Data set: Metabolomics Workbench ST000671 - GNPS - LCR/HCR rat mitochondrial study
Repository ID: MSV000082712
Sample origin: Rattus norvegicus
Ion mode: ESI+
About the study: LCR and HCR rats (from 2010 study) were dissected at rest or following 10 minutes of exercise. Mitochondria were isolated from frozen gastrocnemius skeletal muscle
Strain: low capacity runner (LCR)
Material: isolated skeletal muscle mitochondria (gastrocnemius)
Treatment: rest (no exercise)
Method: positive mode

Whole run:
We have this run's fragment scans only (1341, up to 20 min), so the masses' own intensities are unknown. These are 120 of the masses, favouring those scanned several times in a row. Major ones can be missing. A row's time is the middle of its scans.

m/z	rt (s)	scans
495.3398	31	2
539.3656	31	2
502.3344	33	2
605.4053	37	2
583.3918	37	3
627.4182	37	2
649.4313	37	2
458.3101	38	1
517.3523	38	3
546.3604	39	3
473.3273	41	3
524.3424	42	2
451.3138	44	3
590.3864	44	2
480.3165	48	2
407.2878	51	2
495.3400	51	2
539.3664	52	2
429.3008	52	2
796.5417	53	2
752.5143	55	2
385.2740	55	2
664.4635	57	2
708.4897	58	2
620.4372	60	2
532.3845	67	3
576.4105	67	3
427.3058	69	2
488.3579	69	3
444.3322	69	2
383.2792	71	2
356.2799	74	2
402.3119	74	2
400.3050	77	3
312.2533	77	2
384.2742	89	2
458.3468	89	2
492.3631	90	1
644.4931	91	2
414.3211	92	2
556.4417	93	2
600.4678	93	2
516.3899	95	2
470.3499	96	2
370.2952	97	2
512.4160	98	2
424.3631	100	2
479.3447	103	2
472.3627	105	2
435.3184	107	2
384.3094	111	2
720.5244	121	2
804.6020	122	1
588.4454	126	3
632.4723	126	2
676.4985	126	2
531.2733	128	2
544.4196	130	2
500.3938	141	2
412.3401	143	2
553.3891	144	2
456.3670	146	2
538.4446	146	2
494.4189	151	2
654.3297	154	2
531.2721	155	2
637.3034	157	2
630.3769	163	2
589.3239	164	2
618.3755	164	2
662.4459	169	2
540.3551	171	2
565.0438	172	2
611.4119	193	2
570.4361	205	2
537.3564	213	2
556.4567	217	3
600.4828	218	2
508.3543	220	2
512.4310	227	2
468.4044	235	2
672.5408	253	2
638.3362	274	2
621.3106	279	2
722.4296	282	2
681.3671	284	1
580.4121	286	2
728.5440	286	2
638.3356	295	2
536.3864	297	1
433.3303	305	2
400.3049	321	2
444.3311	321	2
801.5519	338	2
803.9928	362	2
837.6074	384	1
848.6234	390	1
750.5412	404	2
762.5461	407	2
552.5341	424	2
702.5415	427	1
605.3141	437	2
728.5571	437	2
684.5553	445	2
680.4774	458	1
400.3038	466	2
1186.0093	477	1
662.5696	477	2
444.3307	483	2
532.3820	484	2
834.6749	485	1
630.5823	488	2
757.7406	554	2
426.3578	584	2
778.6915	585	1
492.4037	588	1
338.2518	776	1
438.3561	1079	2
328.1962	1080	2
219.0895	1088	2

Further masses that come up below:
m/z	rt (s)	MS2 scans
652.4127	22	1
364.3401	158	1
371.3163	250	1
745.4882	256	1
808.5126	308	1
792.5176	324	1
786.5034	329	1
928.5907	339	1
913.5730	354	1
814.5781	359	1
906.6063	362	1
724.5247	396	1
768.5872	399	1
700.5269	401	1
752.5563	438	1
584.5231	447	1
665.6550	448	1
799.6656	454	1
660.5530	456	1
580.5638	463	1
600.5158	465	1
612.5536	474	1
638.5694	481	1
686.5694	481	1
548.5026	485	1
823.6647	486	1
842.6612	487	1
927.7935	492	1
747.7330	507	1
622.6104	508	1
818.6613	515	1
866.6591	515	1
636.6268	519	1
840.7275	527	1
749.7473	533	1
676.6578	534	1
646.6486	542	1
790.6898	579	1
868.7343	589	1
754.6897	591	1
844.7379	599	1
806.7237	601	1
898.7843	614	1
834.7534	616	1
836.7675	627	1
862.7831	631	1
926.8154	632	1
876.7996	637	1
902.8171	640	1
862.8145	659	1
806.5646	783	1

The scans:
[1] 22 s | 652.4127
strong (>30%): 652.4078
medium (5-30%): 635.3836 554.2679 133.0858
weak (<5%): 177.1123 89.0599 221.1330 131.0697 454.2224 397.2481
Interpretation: [M+NH4]+ of C28H58O15; best candidate, uncertain: HO-PEG14-OH, OCCOCCOCCOCCOCCOCCOCCOCCOCCOCCOCCOCCOCCOCCO. (p = 0.60). Likely class: Organooxygen compounds.
Peaks:
652.4078: C28H62NO15+ (precursor)
635.3836: C28H59O15+ (NH3 lost)
221.1330: C17H17+
177.1123: C8H17O4+
133.0858: C6H13O3+
131.0697: C6H11O3+
89.0599: C4H9O2+
Chance of each structure for C28H58O15 [M+NH4]+:
HO-PEG14-OH, OCCOCCOCCOCCOCCOCCOCCOCCOCCOCCOCCOCCOCCOCCO: 0.60
other: 0.40

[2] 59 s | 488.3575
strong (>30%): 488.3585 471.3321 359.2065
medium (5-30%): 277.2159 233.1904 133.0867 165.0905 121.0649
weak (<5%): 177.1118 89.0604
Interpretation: [M+NH4]+ of C26H46O7; a weak lead is CC(C)(C)CC(C)(C)c1ccc(OCCOCCOCCOCCOCCOCCO)cc1 or something close to it. (p = 0.53). Likely class: Benzene and substituted derivatives.
Peaks:
488.3585: C26H50NO7+ (precursor)
471.3321: C26H47O7+ (NH3 lost)
359.2065: C18H31O7+
233.1904: C16H25O+
165.0905: C10H13O2+
121.0649: C8H9O+
Chance of each structure for C26H46O7 [M+NH4]+:
CC(C)(C)CC(C)(C)c1ccc(OCCOCCOCCOCCOCCOCCO)cc1: 0.46
other: 0.54

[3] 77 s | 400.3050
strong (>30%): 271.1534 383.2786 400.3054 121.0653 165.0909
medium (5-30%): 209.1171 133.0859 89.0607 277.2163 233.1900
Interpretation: [M+NH4]+ of C22H38O5; a weak lead is Triton X-45(n=4), CC(C)(C)CC(C)(C)c1ccc(OCCOCCOCCOCCO)cc1 or something close to it. (p = 0.52). Likely class: Benzene and substituted derivatives.
Peaks:
400.3054: C22H42NO5+ (precursor)
383.2786: C22H39O5+ (NH3 lost)
271.1534: C14H23O5+
209.1171: C12H17O3+
165.0909: C10H13O2+
121.0653: C8H9O+
Chance of each structure for C22H38O5 [M+NH4]+:
Triton X-45(n=4), CC(C)(C)CC(C)(C)c1ccc(OCCOCCOCCOCCO)cc1: 0.40
CCCCCC(C)(C)c1ccc(OCCOCCOCCOCCO)cc1: 0.03
other: 0.57

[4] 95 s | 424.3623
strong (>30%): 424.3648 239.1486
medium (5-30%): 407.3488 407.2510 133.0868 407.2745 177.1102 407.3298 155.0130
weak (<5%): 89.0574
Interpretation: Likely Laureth-5, CCCCCCCCCCCCOCCOCCOCCOCCOCCO or a close isomer (C22H46O6, [M+NH4]+). (p = 0.72). Likely class: Organooxygen compounds. This scan alone may not settle the call.
Peaks:
424.3648: C22H50NO6+ (precursor)
239.1486: C10H23O6+

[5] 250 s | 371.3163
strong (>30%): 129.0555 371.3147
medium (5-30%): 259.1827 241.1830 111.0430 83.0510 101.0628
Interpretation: [M+H]+ of C22H42O4; best candidate, uncertain: Di(2-ethylhexyl) adipate, CCCCC(CC)COC(=O)CCCCC(=O)OCC(CC)CCCC. (p = 0.54). Likely class: Fatty Acyls.
Peaks:
371.3147: C22H43O4+ (precursor)
129.0555: C6H9O3+
111.0430: C6H7O2+
Chance of each structure for C22H42O4 [M+H]+:
Di(2-ethylhexyl) adipate, CCCCC(CC)COC(=O)CCCCC(=O)OCC(CC)CCCC: 0.54
Dioctyl adipate, CCCCCCCCOC(=O)CCCCC(=O)OCCCCCCCC: 0.12
bis(6-methylheptyl) hexanedioate, CC(C)CCCCCOC(=O)CCCCC(=O)OCCCCCC(C)C: 0.04
other: 0.30

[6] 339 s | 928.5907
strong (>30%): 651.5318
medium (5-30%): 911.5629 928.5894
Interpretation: A weak lead: PI 40:6, C49H83O13P, [M+NH4]+. (p = 0.58).
Peaks:
928.5894: C49H87NO13P+ (precursor)
911.5629: C49H84O13P+ (NH3 lost)

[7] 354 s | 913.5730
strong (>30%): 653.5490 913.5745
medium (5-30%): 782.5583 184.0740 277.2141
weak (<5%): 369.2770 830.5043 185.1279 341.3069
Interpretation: Lipid PI 40:5 (C49H85O13P, [M+H]+); chains and positions are not fixed. (p = 0.93)

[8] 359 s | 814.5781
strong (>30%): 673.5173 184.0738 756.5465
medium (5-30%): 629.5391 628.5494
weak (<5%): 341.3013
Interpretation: A weak lead: PC O-40:8;O, C48H82NO8P, [M+H-H2O]+. (p = 0.57).
Peaks:
756.5465: C46H77O6P+•
184.0738: C5H15NO4P+

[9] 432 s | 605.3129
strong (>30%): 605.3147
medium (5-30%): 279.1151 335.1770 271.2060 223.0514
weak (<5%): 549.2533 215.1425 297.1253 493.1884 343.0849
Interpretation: Neutral formula C33H50O6P2 ([M+H]+); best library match Bis (2,4-di-tert-butylphenyl) pentaerythritol diphosphite, SMILES CC(C)(C)c1ccc(OP2OCC3(CO2)COP(Oc2ccc(C(C)(C)C)cc2C(C)(C)C)OC3)c(C(C)(C)C)c1.
Peaks:
605.3147: C33H51O6P2+ (precursor)
271.2060: C19H27O+
223.0514: C11H12O3P+
215.1425: C15H19O+

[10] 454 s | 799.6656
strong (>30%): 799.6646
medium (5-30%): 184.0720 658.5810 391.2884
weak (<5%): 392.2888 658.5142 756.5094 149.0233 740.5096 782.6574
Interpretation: SM 41:2;O2, C46H91N2O6P, [M+H]+; sphingomyelin by its class-specific fragments.
Peaks:
799.6646: C46H92N2O6P+ (precursor)
658.5142: C37H73NO6P+
149.0233: C8H5O3+

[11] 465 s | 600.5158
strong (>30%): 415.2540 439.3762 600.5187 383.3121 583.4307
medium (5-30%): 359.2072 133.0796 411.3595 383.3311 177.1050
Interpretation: [M+NH4]+ of TG 32:0, C35H66O6 (rule-based lipid annotation).
Peaks:
600.5187: C35H70NO6+ (precursor)
439.3762: C27H51O4+

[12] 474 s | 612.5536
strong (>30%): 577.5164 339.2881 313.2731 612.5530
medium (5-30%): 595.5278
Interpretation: Fragments are those of a diacylglycerol. Mass fits DG 16:0_18:1, C37H70O5, as [M+NH4]+. Double-bond positions are not determined.
Peaks:
612.5530: C37H74NO5+ (precursor)
595.5278: C37H71O5+ (NH3 lost)
577.5164: C37H69O4+ (H2O + NH3 lost)
339.2881: C21H39O3+
313.2731: C19H37O3+

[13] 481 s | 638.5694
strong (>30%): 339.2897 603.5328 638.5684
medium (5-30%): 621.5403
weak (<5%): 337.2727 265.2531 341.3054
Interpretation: diacylglycerol; DG 18:1_18:1; C39H72O5; [M+NH4]+.
Peaks:
638.5684: C39H76NO5+ (precursor)
603.5328: C39H71O4+ (H2O + NH3 lost)
339.2897: C21H39O3+

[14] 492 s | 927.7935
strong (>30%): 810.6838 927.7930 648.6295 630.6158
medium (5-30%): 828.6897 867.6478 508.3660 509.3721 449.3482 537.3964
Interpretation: A weak lead: HexCer 48:2;O3, C54H103NO9, [M+NH4]+. (p = 0.55).
Peaks:
927.7930: C54H107N2O9+ (precursor)
828.6897: C48H94NO9+ (C6H13N lost)
810.6838: C48H92NO8+
648.6295: C42H82NO3+
630.6158: C42H80NO2+
537.3964: C28H57O9+
449.3482: C24H49O7+

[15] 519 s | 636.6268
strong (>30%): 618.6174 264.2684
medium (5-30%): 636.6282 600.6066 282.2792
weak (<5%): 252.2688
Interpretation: Level 3: Cer 18:1;O2/23:0 | C41H81NO3 | [M+H]+.
Peaks:
636.6282: C41H82NO3+ (precursor)
618.6174: C41H80NO2+ (H2O lost)
600.6066: C41H78NO+ (2 H2O lost)
282.2792: C18H36NO+
264.2684: C18H34N+

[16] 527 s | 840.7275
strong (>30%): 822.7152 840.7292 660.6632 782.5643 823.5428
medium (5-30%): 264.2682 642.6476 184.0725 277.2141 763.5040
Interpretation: Probably HexCer 44:1;O2, C50H97NO8, as [M+H]+. (p = 0.89).
Peaks:
840.7292: C50H98NO8+ (precursor)
822.7152: C50H96NO7+ (H2O lost)
660.6632: C44H86NO2+
264.2682: C18H34N+

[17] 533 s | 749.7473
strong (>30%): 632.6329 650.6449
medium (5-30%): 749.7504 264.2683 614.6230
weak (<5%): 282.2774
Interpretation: Lipid Cer 48:2;O2 (C48H93NO3, [M+NH4]+); chains and positions are not fixed. (p = 0.91).
Peaks:
749.7504: C48H97N2O3+ (precursor)
650.6449: C42H84NO3+ (C6H13N lost)
632.6329: C42H82NO2+
264.2683: C18H34N+

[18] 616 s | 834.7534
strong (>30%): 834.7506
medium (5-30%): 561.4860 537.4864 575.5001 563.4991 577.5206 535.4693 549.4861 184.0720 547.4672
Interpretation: Level 3: TG 49:2 | C52H96O6 | [M+NH4]+.
Peaks:
834.7506: C52H100NO6+ (precursor)
577.5206: C37H69O4+
575.5001: C37H67O4+
561.4860: C36H65O4+
549.4861: C35H65O4+
537.4864: C34H65O4+
535.4693: C34H63O4+

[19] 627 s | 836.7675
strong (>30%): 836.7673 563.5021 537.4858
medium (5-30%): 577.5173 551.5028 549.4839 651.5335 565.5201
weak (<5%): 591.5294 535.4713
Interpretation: Level 3: TG 49:1 | C52H98O6 | [M+NH4]+.
Peaks:
836.7673: C52H102NO6+ (precursor)
577.5173: C37H69O4+
565.5201: C36H69O4+
563.5021: C36H67O4+
551.5028: C35H67O4+
537.4858: C34H65O4+
535.4713: C34H63O4+

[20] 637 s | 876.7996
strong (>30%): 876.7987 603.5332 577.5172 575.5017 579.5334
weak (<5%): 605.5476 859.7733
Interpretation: [M+NH4]+ of TG 52:2, C55H102O6 (rule-based lipid annotation).
Peaks:
876.7987: C55H106NO6+ (precursor)
859.7733: C55H103O6+ (NH3 lost)
605.5476: C39H73O4+
603.5332: C39H71O4+
579.5334: C37H71O4+
577.5172: C37H69O4+
575.5017: C37H67O4+

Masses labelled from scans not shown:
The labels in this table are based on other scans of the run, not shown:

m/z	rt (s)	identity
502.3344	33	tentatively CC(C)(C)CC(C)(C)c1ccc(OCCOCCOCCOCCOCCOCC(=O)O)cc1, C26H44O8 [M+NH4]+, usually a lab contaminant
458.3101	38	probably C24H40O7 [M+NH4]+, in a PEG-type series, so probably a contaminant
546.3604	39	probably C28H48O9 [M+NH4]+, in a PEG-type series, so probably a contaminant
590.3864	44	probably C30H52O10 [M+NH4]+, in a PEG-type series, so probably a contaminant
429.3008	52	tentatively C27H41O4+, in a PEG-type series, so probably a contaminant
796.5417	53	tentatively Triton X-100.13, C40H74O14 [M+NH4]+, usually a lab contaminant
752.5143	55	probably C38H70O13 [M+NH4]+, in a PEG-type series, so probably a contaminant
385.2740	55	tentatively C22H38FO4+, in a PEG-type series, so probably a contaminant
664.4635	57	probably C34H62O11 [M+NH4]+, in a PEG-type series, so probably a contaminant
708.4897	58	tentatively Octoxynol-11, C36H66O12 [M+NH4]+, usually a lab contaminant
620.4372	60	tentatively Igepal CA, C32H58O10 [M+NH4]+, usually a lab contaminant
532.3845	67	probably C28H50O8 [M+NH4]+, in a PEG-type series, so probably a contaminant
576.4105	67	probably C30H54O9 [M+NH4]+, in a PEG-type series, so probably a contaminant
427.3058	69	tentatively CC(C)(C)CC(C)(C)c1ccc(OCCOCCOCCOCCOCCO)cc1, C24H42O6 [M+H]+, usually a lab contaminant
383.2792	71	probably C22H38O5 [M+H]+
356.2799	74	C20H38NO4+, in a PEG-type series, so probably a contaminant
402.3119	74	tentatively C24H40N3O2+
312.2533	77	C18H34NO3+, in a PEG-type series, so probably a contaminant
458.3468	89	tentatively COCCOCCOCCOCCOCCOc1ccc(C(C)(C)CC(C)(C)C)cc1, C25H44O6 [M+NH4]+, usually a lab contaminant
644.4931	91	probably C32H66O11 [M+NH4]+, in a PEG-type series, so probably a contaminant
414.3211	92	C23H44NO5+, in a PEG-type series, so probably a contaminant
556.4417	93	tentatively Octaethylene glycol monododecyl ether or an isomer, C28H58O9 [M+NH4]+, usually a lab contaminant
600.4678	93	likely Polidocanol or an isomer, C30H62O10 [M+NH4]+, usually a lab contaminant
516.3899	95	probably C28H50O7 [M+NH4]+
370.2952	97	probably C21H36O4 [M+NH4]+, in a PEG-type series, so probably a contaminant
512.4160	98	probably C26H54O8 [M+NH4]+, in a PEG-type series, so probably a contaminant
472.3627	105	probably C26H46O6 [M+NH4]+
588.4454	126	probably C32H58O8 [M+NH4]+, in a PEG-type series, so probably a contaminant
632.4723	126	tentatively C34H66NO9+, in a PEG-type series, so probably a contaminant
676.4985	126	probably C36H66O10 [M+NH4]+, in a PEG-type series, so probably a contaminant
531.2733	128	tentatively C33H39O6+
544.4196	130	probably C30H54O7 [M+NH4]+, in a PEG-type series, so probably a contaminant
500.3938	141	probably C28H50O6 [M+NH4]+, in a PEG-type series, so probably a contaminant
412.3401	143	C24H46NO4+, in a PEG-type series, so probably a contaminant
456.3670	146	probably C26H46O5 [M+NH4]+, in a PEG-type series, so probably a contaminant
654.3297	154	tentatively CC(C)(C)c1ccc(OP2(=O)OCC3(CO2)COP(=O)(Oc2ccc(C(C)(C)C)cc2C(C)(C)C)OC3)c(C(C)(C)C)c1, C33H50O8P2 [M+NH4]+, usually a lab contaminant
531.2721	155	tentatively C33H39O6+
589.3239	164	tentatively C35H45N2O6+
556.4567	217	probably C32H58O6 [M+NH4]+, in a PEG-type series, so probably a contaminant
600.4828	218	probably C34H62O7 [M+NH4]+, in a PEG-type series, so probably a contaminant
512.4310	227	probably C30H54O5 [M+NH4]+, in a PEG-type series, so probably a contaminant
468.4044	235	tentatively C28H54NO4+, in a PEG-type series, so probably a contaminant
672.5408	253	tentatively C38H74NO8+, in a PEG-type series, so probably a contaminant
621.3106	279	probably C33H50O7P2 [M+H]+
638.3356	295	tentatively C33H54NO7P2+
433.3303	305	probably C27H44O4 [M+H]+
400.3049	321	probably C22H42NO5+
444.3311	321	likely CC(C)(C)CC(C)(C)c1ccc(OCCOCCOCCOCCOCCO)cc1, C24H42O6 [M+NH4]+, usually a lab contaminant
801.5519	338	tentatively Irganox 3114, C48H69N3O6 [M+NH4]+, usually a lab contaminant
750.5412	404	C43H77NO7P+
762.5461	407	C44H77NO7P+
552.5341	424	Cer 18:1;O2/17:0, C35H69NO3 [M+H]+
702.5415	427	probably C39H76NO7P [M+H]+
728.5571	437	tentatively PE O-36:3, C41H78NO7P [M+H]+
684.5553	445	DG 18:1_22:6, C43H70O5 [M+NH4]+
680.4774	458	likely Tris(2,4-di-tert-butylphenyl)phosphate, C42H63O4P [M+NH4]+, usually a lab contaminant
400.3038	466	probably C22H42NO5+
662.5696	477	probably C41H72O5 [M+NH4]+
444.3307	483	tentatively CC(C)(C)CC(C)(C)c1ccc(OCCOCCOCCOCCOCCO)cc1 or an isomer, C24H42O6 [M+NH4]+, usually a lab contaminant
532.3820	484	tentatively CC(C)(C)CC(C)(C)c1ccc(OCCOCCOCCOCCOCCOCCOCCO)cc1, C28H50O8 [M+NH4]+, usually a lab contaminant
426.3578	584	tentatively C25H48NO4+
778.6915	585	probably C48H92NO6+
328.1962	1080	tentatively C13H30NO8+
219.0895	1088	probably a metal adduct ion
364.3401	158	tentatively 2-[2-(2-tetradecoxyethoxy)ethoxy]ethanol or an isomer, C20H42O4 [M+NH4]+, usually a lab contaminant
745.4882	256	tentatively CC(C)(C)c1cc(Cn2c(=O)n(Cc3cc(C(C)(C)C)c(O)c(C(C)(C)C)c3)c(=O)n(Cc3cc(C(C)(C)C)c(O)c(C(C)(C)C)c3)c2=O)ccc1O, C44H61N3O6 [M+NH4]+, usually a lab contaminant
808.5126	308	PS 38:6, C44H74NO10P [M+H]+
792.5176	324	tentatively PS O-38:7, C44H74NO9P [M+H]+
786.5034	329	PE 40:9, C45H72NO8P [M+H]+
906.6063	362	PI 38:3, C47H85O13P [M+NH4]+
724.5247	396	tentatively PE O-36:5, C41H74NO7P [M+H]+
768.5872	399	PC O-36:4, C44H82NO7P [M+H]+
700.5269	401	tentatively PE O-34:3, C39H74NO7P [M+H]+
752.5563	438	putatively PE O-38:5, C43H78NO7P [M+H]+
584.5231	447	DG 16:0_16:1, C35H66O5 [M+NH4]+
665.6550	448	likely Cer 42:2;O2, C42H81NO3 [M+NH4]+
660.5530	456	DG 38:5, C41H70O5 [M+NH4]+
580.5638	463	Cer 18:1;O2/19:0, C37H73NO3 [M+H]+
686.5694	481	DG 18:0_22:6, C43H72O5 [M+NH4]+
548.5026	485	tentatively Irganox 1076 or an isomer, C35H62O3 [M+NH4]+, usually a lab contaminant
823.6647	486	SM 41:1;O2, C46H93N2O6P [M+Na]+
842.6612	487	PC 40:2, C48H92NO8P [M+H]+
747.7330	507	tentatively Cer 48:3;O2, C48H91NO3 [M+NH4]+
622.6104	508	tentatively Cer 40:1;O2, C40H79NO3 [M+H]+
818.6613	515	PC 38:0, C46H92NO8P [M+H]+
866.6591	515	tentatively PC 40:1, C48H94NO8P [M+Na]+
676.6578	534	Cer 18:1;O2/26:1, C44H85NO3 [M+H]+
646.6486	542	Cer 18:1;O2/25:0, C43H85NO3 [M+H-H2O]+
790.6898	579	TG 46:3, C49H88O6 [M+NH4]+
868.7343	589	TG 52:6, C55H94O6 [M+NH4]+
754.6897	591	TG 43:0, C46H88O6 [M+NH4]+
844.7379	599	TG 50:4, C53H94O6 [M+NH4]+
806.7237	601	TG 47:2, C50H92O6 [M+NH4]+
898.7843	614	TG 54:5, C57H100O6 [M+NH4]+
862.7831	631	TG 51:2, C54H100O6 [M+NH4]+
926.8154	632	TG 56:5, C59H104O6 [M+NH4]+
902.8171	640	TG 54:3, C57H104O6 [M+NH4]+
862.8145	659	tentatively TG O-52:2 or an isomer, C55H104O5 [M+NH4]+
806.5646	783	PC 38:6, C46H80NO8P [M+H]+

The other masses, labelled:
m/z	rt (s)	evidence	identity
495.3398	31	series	likely a PEG-type polymer or detergent, one of a series with steps of C2H4O
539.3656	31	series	likely a PEG-type polymer or detergent, one of a series with steps of C2H4O
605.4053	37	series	likely a PEG-type polymer or detergent, one of a series with steps of C2H4O
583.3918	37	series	likely a PEG-type polymer or detergent, one of a series with steps of C2H4O
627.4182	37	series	likely a PEG-type polymer or detergent, one of a series with steps of C2H4O
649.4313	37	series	likely a PEG-type polymer or detergent, one of a series with steps of C2H4O
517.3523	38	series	likely a PEG-type polymer or detergent, one of a series with steps of C2H4O
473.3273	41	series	likely a PEG-type polymer or detergent, one of a series with steps of C2H4O
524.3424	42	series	likely a PEG-type polymer or detergent, one of a series with steps of C2H4O
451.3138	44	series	likely a PEG-type polymer or detergent, one of a series with steps of C2H4O
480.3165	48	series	likely a PEG-type polymer or detergent, one of a series with steps of C2H4O
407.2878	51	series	likely a PEG-type polymer or detergent, one of a series with steps of C2H4O
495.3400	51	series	likely a PEG-type polymer or detergent, one of a series with steps of C2H4O
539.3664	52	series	likely a PEG-type polymer or detergent, one of a series with steps of C2H4O
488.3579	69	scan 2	tentatively CC(C)(C)CC(C)(C)c1ccc(OCCOCCOCCOCCOCCOCCO)cc1 or an isomer, C26H46O7 [M+NH4]+, usually a lab contaminant
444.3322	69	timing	probably [M+NH4]+ of the molecule that gives 427.3058 (tentatively CC(C)(C)CC(C)(C)c1ccc(OCCOCCOCCOCCOCCO)cc1), usually a lab contaminant
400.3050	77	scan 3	tentatively Triton X-45(n=4) or an isomer, C22H38O5 [M+NH4]+, usually a lab contaminant
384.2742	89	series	likely a PEG-type polymer or detergent, one of a series with steps of C2H4O
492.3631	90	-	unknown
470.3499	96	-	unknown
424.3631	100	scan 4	likely Laureth-5 or an isomer, C22H46O6 [M+NH4]+, usually a lab contaminant
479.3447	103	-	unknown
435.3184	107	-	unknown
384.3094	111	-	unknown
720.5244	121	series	likely a PEG-type polymer or detergent, one of a series with steps of C2H4O
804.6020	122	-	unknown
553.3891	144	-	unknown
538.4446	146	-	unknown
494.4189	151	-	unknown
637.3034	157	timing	probably [M+H]+ of the molecule that gives 654.3297 (C33H50O8P2), usually a lab contaminant
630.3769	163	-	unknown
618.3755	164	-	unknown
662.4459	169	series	likely a PEG-type polymer or detergent, one of a series with steps of C2H4O
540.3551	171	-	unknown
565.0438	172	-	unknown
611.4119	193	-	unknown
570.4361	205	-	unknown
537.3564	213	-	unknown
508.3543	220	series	likely a PEG-type polymer or detergent, one of a series with steps of C2H4O
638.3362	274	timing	probably [M+NH4]+ of the molecule that gives 621.3106 (C33H50O7P2)
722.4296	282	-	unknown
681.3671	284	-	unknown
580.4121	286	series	likely a PEG-type polymer or detergent, one of a series with steps of C2H4O
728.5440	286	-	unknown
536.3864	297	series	likely a PEG-type polymer or detergent, one of a series with steps of C2H4O
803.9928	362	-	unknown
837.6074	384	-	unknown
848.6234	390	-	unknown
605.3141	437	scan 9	putatively Bis (2,4-di-tert-butylphenyl) pentaerythritol diphosphite, C33H50O6P2 [M+H]+, usually a lab contaminant
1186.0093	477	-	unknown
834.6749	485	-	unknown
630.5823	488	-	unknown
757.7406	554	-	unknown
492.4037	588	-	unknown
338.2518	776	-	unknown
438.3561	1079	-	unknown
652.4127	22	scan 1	tentatively HO-PEG14-OH, C28H58O15 [M+NH4]+, usually a lab contaminant
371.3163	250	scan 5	tentatively Di(2-ethylhexyl) adipate, C22H42O4 [M+H]+, usually a lab contaminant
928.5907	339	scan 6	tentatively PI 40:6, C49H83O13P [M+NH4]+
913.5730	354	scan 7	PI 40:5, C49H85O13P [M+H]+
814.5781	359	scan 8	tentatively PC O-40:8;O, C48H82NO8P [M+H-H2O]+
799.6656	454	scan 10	SM 41:2;O2, C46H91N2O6P [M+H]+
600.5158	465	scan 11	TG 32:0, C35H66O6 [M+NH4]+
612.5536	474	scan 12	DG 16:0_18:1, C37H70O5 [M+NH4]+
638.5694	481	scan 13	DG 18:1_18:1, C39H72O5 [M+NH4]+
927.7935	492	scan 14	tentatively HexCer 48:2;O3, C54H103NO9 [M+NH4]+
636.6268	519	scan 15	Cer 18:1;O2/23:0, C41H81NO3 [M+H]+
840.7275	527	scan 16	likely HexCer 44:1;O2, C50H97NO8 [M+H]+
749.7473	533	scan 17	Cer 48:2;O2, C48H93NO3 [M+NH4]+
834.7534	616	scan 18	TG 49:2, C52H96O6 [M+NH4]+
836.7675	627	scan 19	TG 49:1, C52H98O6 [M+NH4]+
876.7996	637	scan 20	TG 52:2, C55H102O6 [M+NH4]+

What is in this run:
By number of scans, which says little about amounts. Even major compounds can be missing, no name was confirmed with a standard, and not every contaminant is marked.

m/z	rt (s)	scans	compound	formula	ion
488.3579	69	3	tentatively CC(C)(C)CC(C)(C)c1ccc(OCCOCCOCCOCCOCCOCCO)cc1 or an isomer, usually a lab contaminant	C26H46O7	[M+NH4]+
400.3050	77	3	tentatively Triton X-45(n=4) or an isomer, usually a lab contaminant	C22H38O5	[M+NH4]+
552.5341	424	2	Cer 18:1;O2/17:0	C35H69NO3	[M+H]+
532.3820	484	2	tentatively CC(C)(C)CC(C)(C)c1ccc(OCCOCCOCCOCCOCCOCCOCCO)cc1, usually a lab contaminant	C28H50O8	[M+NH4]+
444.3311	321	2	likely CC(C)(C)CC(C)(C)c1ccc(OCCOCCOCCOCCOCCO)cc1, usually a lab contaminant	C24H42O6	[M+NH4]+
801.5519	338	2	tentatively Irganox 3114, usually a lab contaminant	C48H69N3O6	[M+NH4]+
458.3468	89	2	tentatively COCCOCCOCCOCCOCCOc1ccc(C(C)(C)CC(C)(C)C)cc1, usually a lab contaminant	C25H44O6	[M+NH4]+
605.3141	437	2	putatively Bis (2,4-di-tert-butylphenyl) pentaerythritol diphosphite, usually a lab contaminant	C33H50O6P2	[M+H]+
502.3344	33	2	tentatively CC(C)(C)CC(C)(C)c1ccc(OCCOCCOCCOCCOCCOCC(=O)O)cc1, usually a lab contaminant	C26H44O8	[M+NH4]+
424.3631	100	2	likely Laureth-5 or an isomer, usually a lab contaminant	C22H46O6	[M+NH4]+
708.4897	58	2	tentatively Octoxynol-11, usually a lab contaminant	C36H66O12	[M+NH4]+
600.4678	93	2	likely Polidocanol or an isomer, usually a lab contaminant	C30H62O10	[M+NH4]+
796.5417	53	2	tentatively Triton X-100.13, usually a lab contaminant	C40H74O14	[M+NH4]+
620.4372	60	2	tentatively Igepal CA, usually a lab contaminant	C32H58O10	[M+NH4]+
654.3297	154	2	tentatively CC(C)(C)c1ccc(OP2(=O)OCC3(CO2)COP(=O)(Oc2ccc(C(C)(C)C)cc2C(C)(C)C)OC3)c(C(C)(C)C)c1, usually a lab contaminant	C33H50O8P2	[M+NH4]+
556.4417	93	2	tentatively Octaethylene glycol monododecyl ether or an isomer, usually a lab contaminant	C28H58O9	[M+NH4]+
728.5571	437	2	tentatively PE O-36:3	C41H78NO7P	[M+H]+
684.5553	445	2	DG 18:1_22:6	C43H70O5	[M+NH4]+
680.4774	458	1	likely Tris(2,4-di-tert-butylphenyl)phosphate, usually a lab contaminant	C42H63O4P	[M+NH4]+
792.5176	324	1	tentatively PS O-38:7	C44H74NO9P	[M+H]+
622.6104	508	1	tentatively Cer 40:1;O2	C40H79NO3	[M+H]+
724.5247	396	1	tentatively PE O-36:5	C41H74NO7P	[M+H]+
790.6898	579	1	TG 46:3	C49H88O6	[M+NH4]+
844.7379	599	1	TG 50:4	C53H94O6	[M+NH4]+
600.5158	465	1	TG 32:0	C35H66O6	[M+NH4]+
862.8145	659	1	tentatively TG O-52:2 or an isomer	C55H104O5	[M+NH4]+
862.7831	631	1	TG 51:2	C54H100O6	[M+NH4]+
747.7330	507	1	tentatively Cer 48:3;O2	C48H91NO3	[M+NH4]+
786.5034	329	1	PE 40:9	C45H72NO8P	[M+H]+
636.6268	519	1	Cer 18:1;O2/23:0	C41H81NO3	[M+H]+
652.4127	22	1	tentatively HO-PEG14-OH, usually a lab contaminant	C28H58O15	[M+NH4]+
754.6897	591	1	TG 43:0	C46H88O6	[M+NH4]+
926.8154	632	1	TG 56:5	C59H104O6	[M+NH4]+
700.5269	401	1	tentatively PE O-34:3	C39H74NO7P	[M+H]+
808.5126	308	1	PS 38:6	C44H74NO10P	[M+H]+
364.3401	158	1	tentatively 2-[2-(2-tetradecoxyethoxy)ethoxy]ethanol or an isomer, usually a lab contaminant	C20H42O4	[M+NH4]+
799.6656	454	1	SM 41:2;O2	C46H91N2O6P	[M+H]+
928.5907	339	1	tentatively PI 40:6	C49H83O13P	[M+NH4]+
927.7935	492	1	tentatively HexCer 48:2;O3	C54H103NO9	[M+NH4]+
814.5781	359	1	tentatively PC O-40:8;O	C48H82NO8P	[M+H-H2O]+
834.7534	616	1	TG 49:2	C52H96O6	[M+NH4]+
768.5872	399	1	PC O-36:4	C44H82NO7P	[M+H]+
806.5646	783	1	PC 38:6	C46H80NO8P	[M+H]+
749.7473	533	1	Cer 48:2;O2	C48H93NO3	[M+NH4]+
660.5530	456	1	DG 38:5	C41H70O5	[M+NH4]+
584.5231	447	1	DG 16:0_16:1	C35H66O5	[M+NH4]+
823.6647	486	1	SM 41:1;O2	C46H93N2O6P	[M+Na]+
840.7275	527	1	likely HexCer 44:1;O2	C50H97NO8	[M+H]+
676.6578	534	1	Cer 18:1;O2/26:1	C44H85NO3	[M+H]+
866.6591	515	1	tentatively PC 40:1	C48H94NO8P	[M+Na]+
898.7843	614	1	TG 54:5	C57H100O6	[M+NH4]+
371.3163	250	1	tentatively Di(2-ethylhexyl) adipate, usually a lab contaminant	C22H42O4	[M+H]+
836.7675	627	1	TG 49:1	C52H98O6	[M+NH4]+
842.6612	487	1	PC 40:2	C48H92NO8P	[M+H]+
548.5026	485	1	tentatively Irganox 1076 or an isomer, usually a lab contaminant	C35H62O3	[M+NH4]+
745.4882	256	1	tentatively CC(C)(C)c1cc(Cn2c(=O)n(Cc3cc(C(C)(C)C)c(O)c(C(C)(C)C)c3)c(=O)n(Cc3cc(C(C)(C)C)c(O)c(C(C)(C)C)c3)c2=O)ccc1O, usually a lab contaminant	C44H61N3O6	[M+NH4]+
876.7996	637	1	TG 52:2	C55H102O6	[M+NH4]+
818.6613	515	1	PC 38:0	C46H92NO8P	[M+H]+
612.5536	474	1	DG 16:0_18:1	C37H70O5	[M+NH4]+
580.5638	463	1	Cer 18:1;O2/19:0	C37H73NO3	[M+H]+
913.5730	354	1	PI 40:5	C49H85O13P	[M+H]+
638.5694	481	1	DG 18:1_18:1	C39H72O5	[M+NH4]+
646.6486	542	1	Cer 18:1;O2/25:0	C43H85NO3	[M+H-H2O]+
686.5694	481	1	DG 18:0_22:6	C43H72O5	[M+NH4]+
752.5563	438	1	putatively PE O-38:5	C43H78NO7P	[M+H]+
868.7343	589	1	TG 52:6	C55H94O6	[M+NH4]+
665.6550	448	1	likely Cer 42:2;O2	C42H81NO3	[M+NH4]+
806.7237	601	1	TG 47:2	C50H92O6	[M+NH4]+
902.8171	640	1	TG 54:3	C57H104O6	[M+NH4]+
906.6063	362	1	PI 38:3	C47H85O13P	[M+NH4]+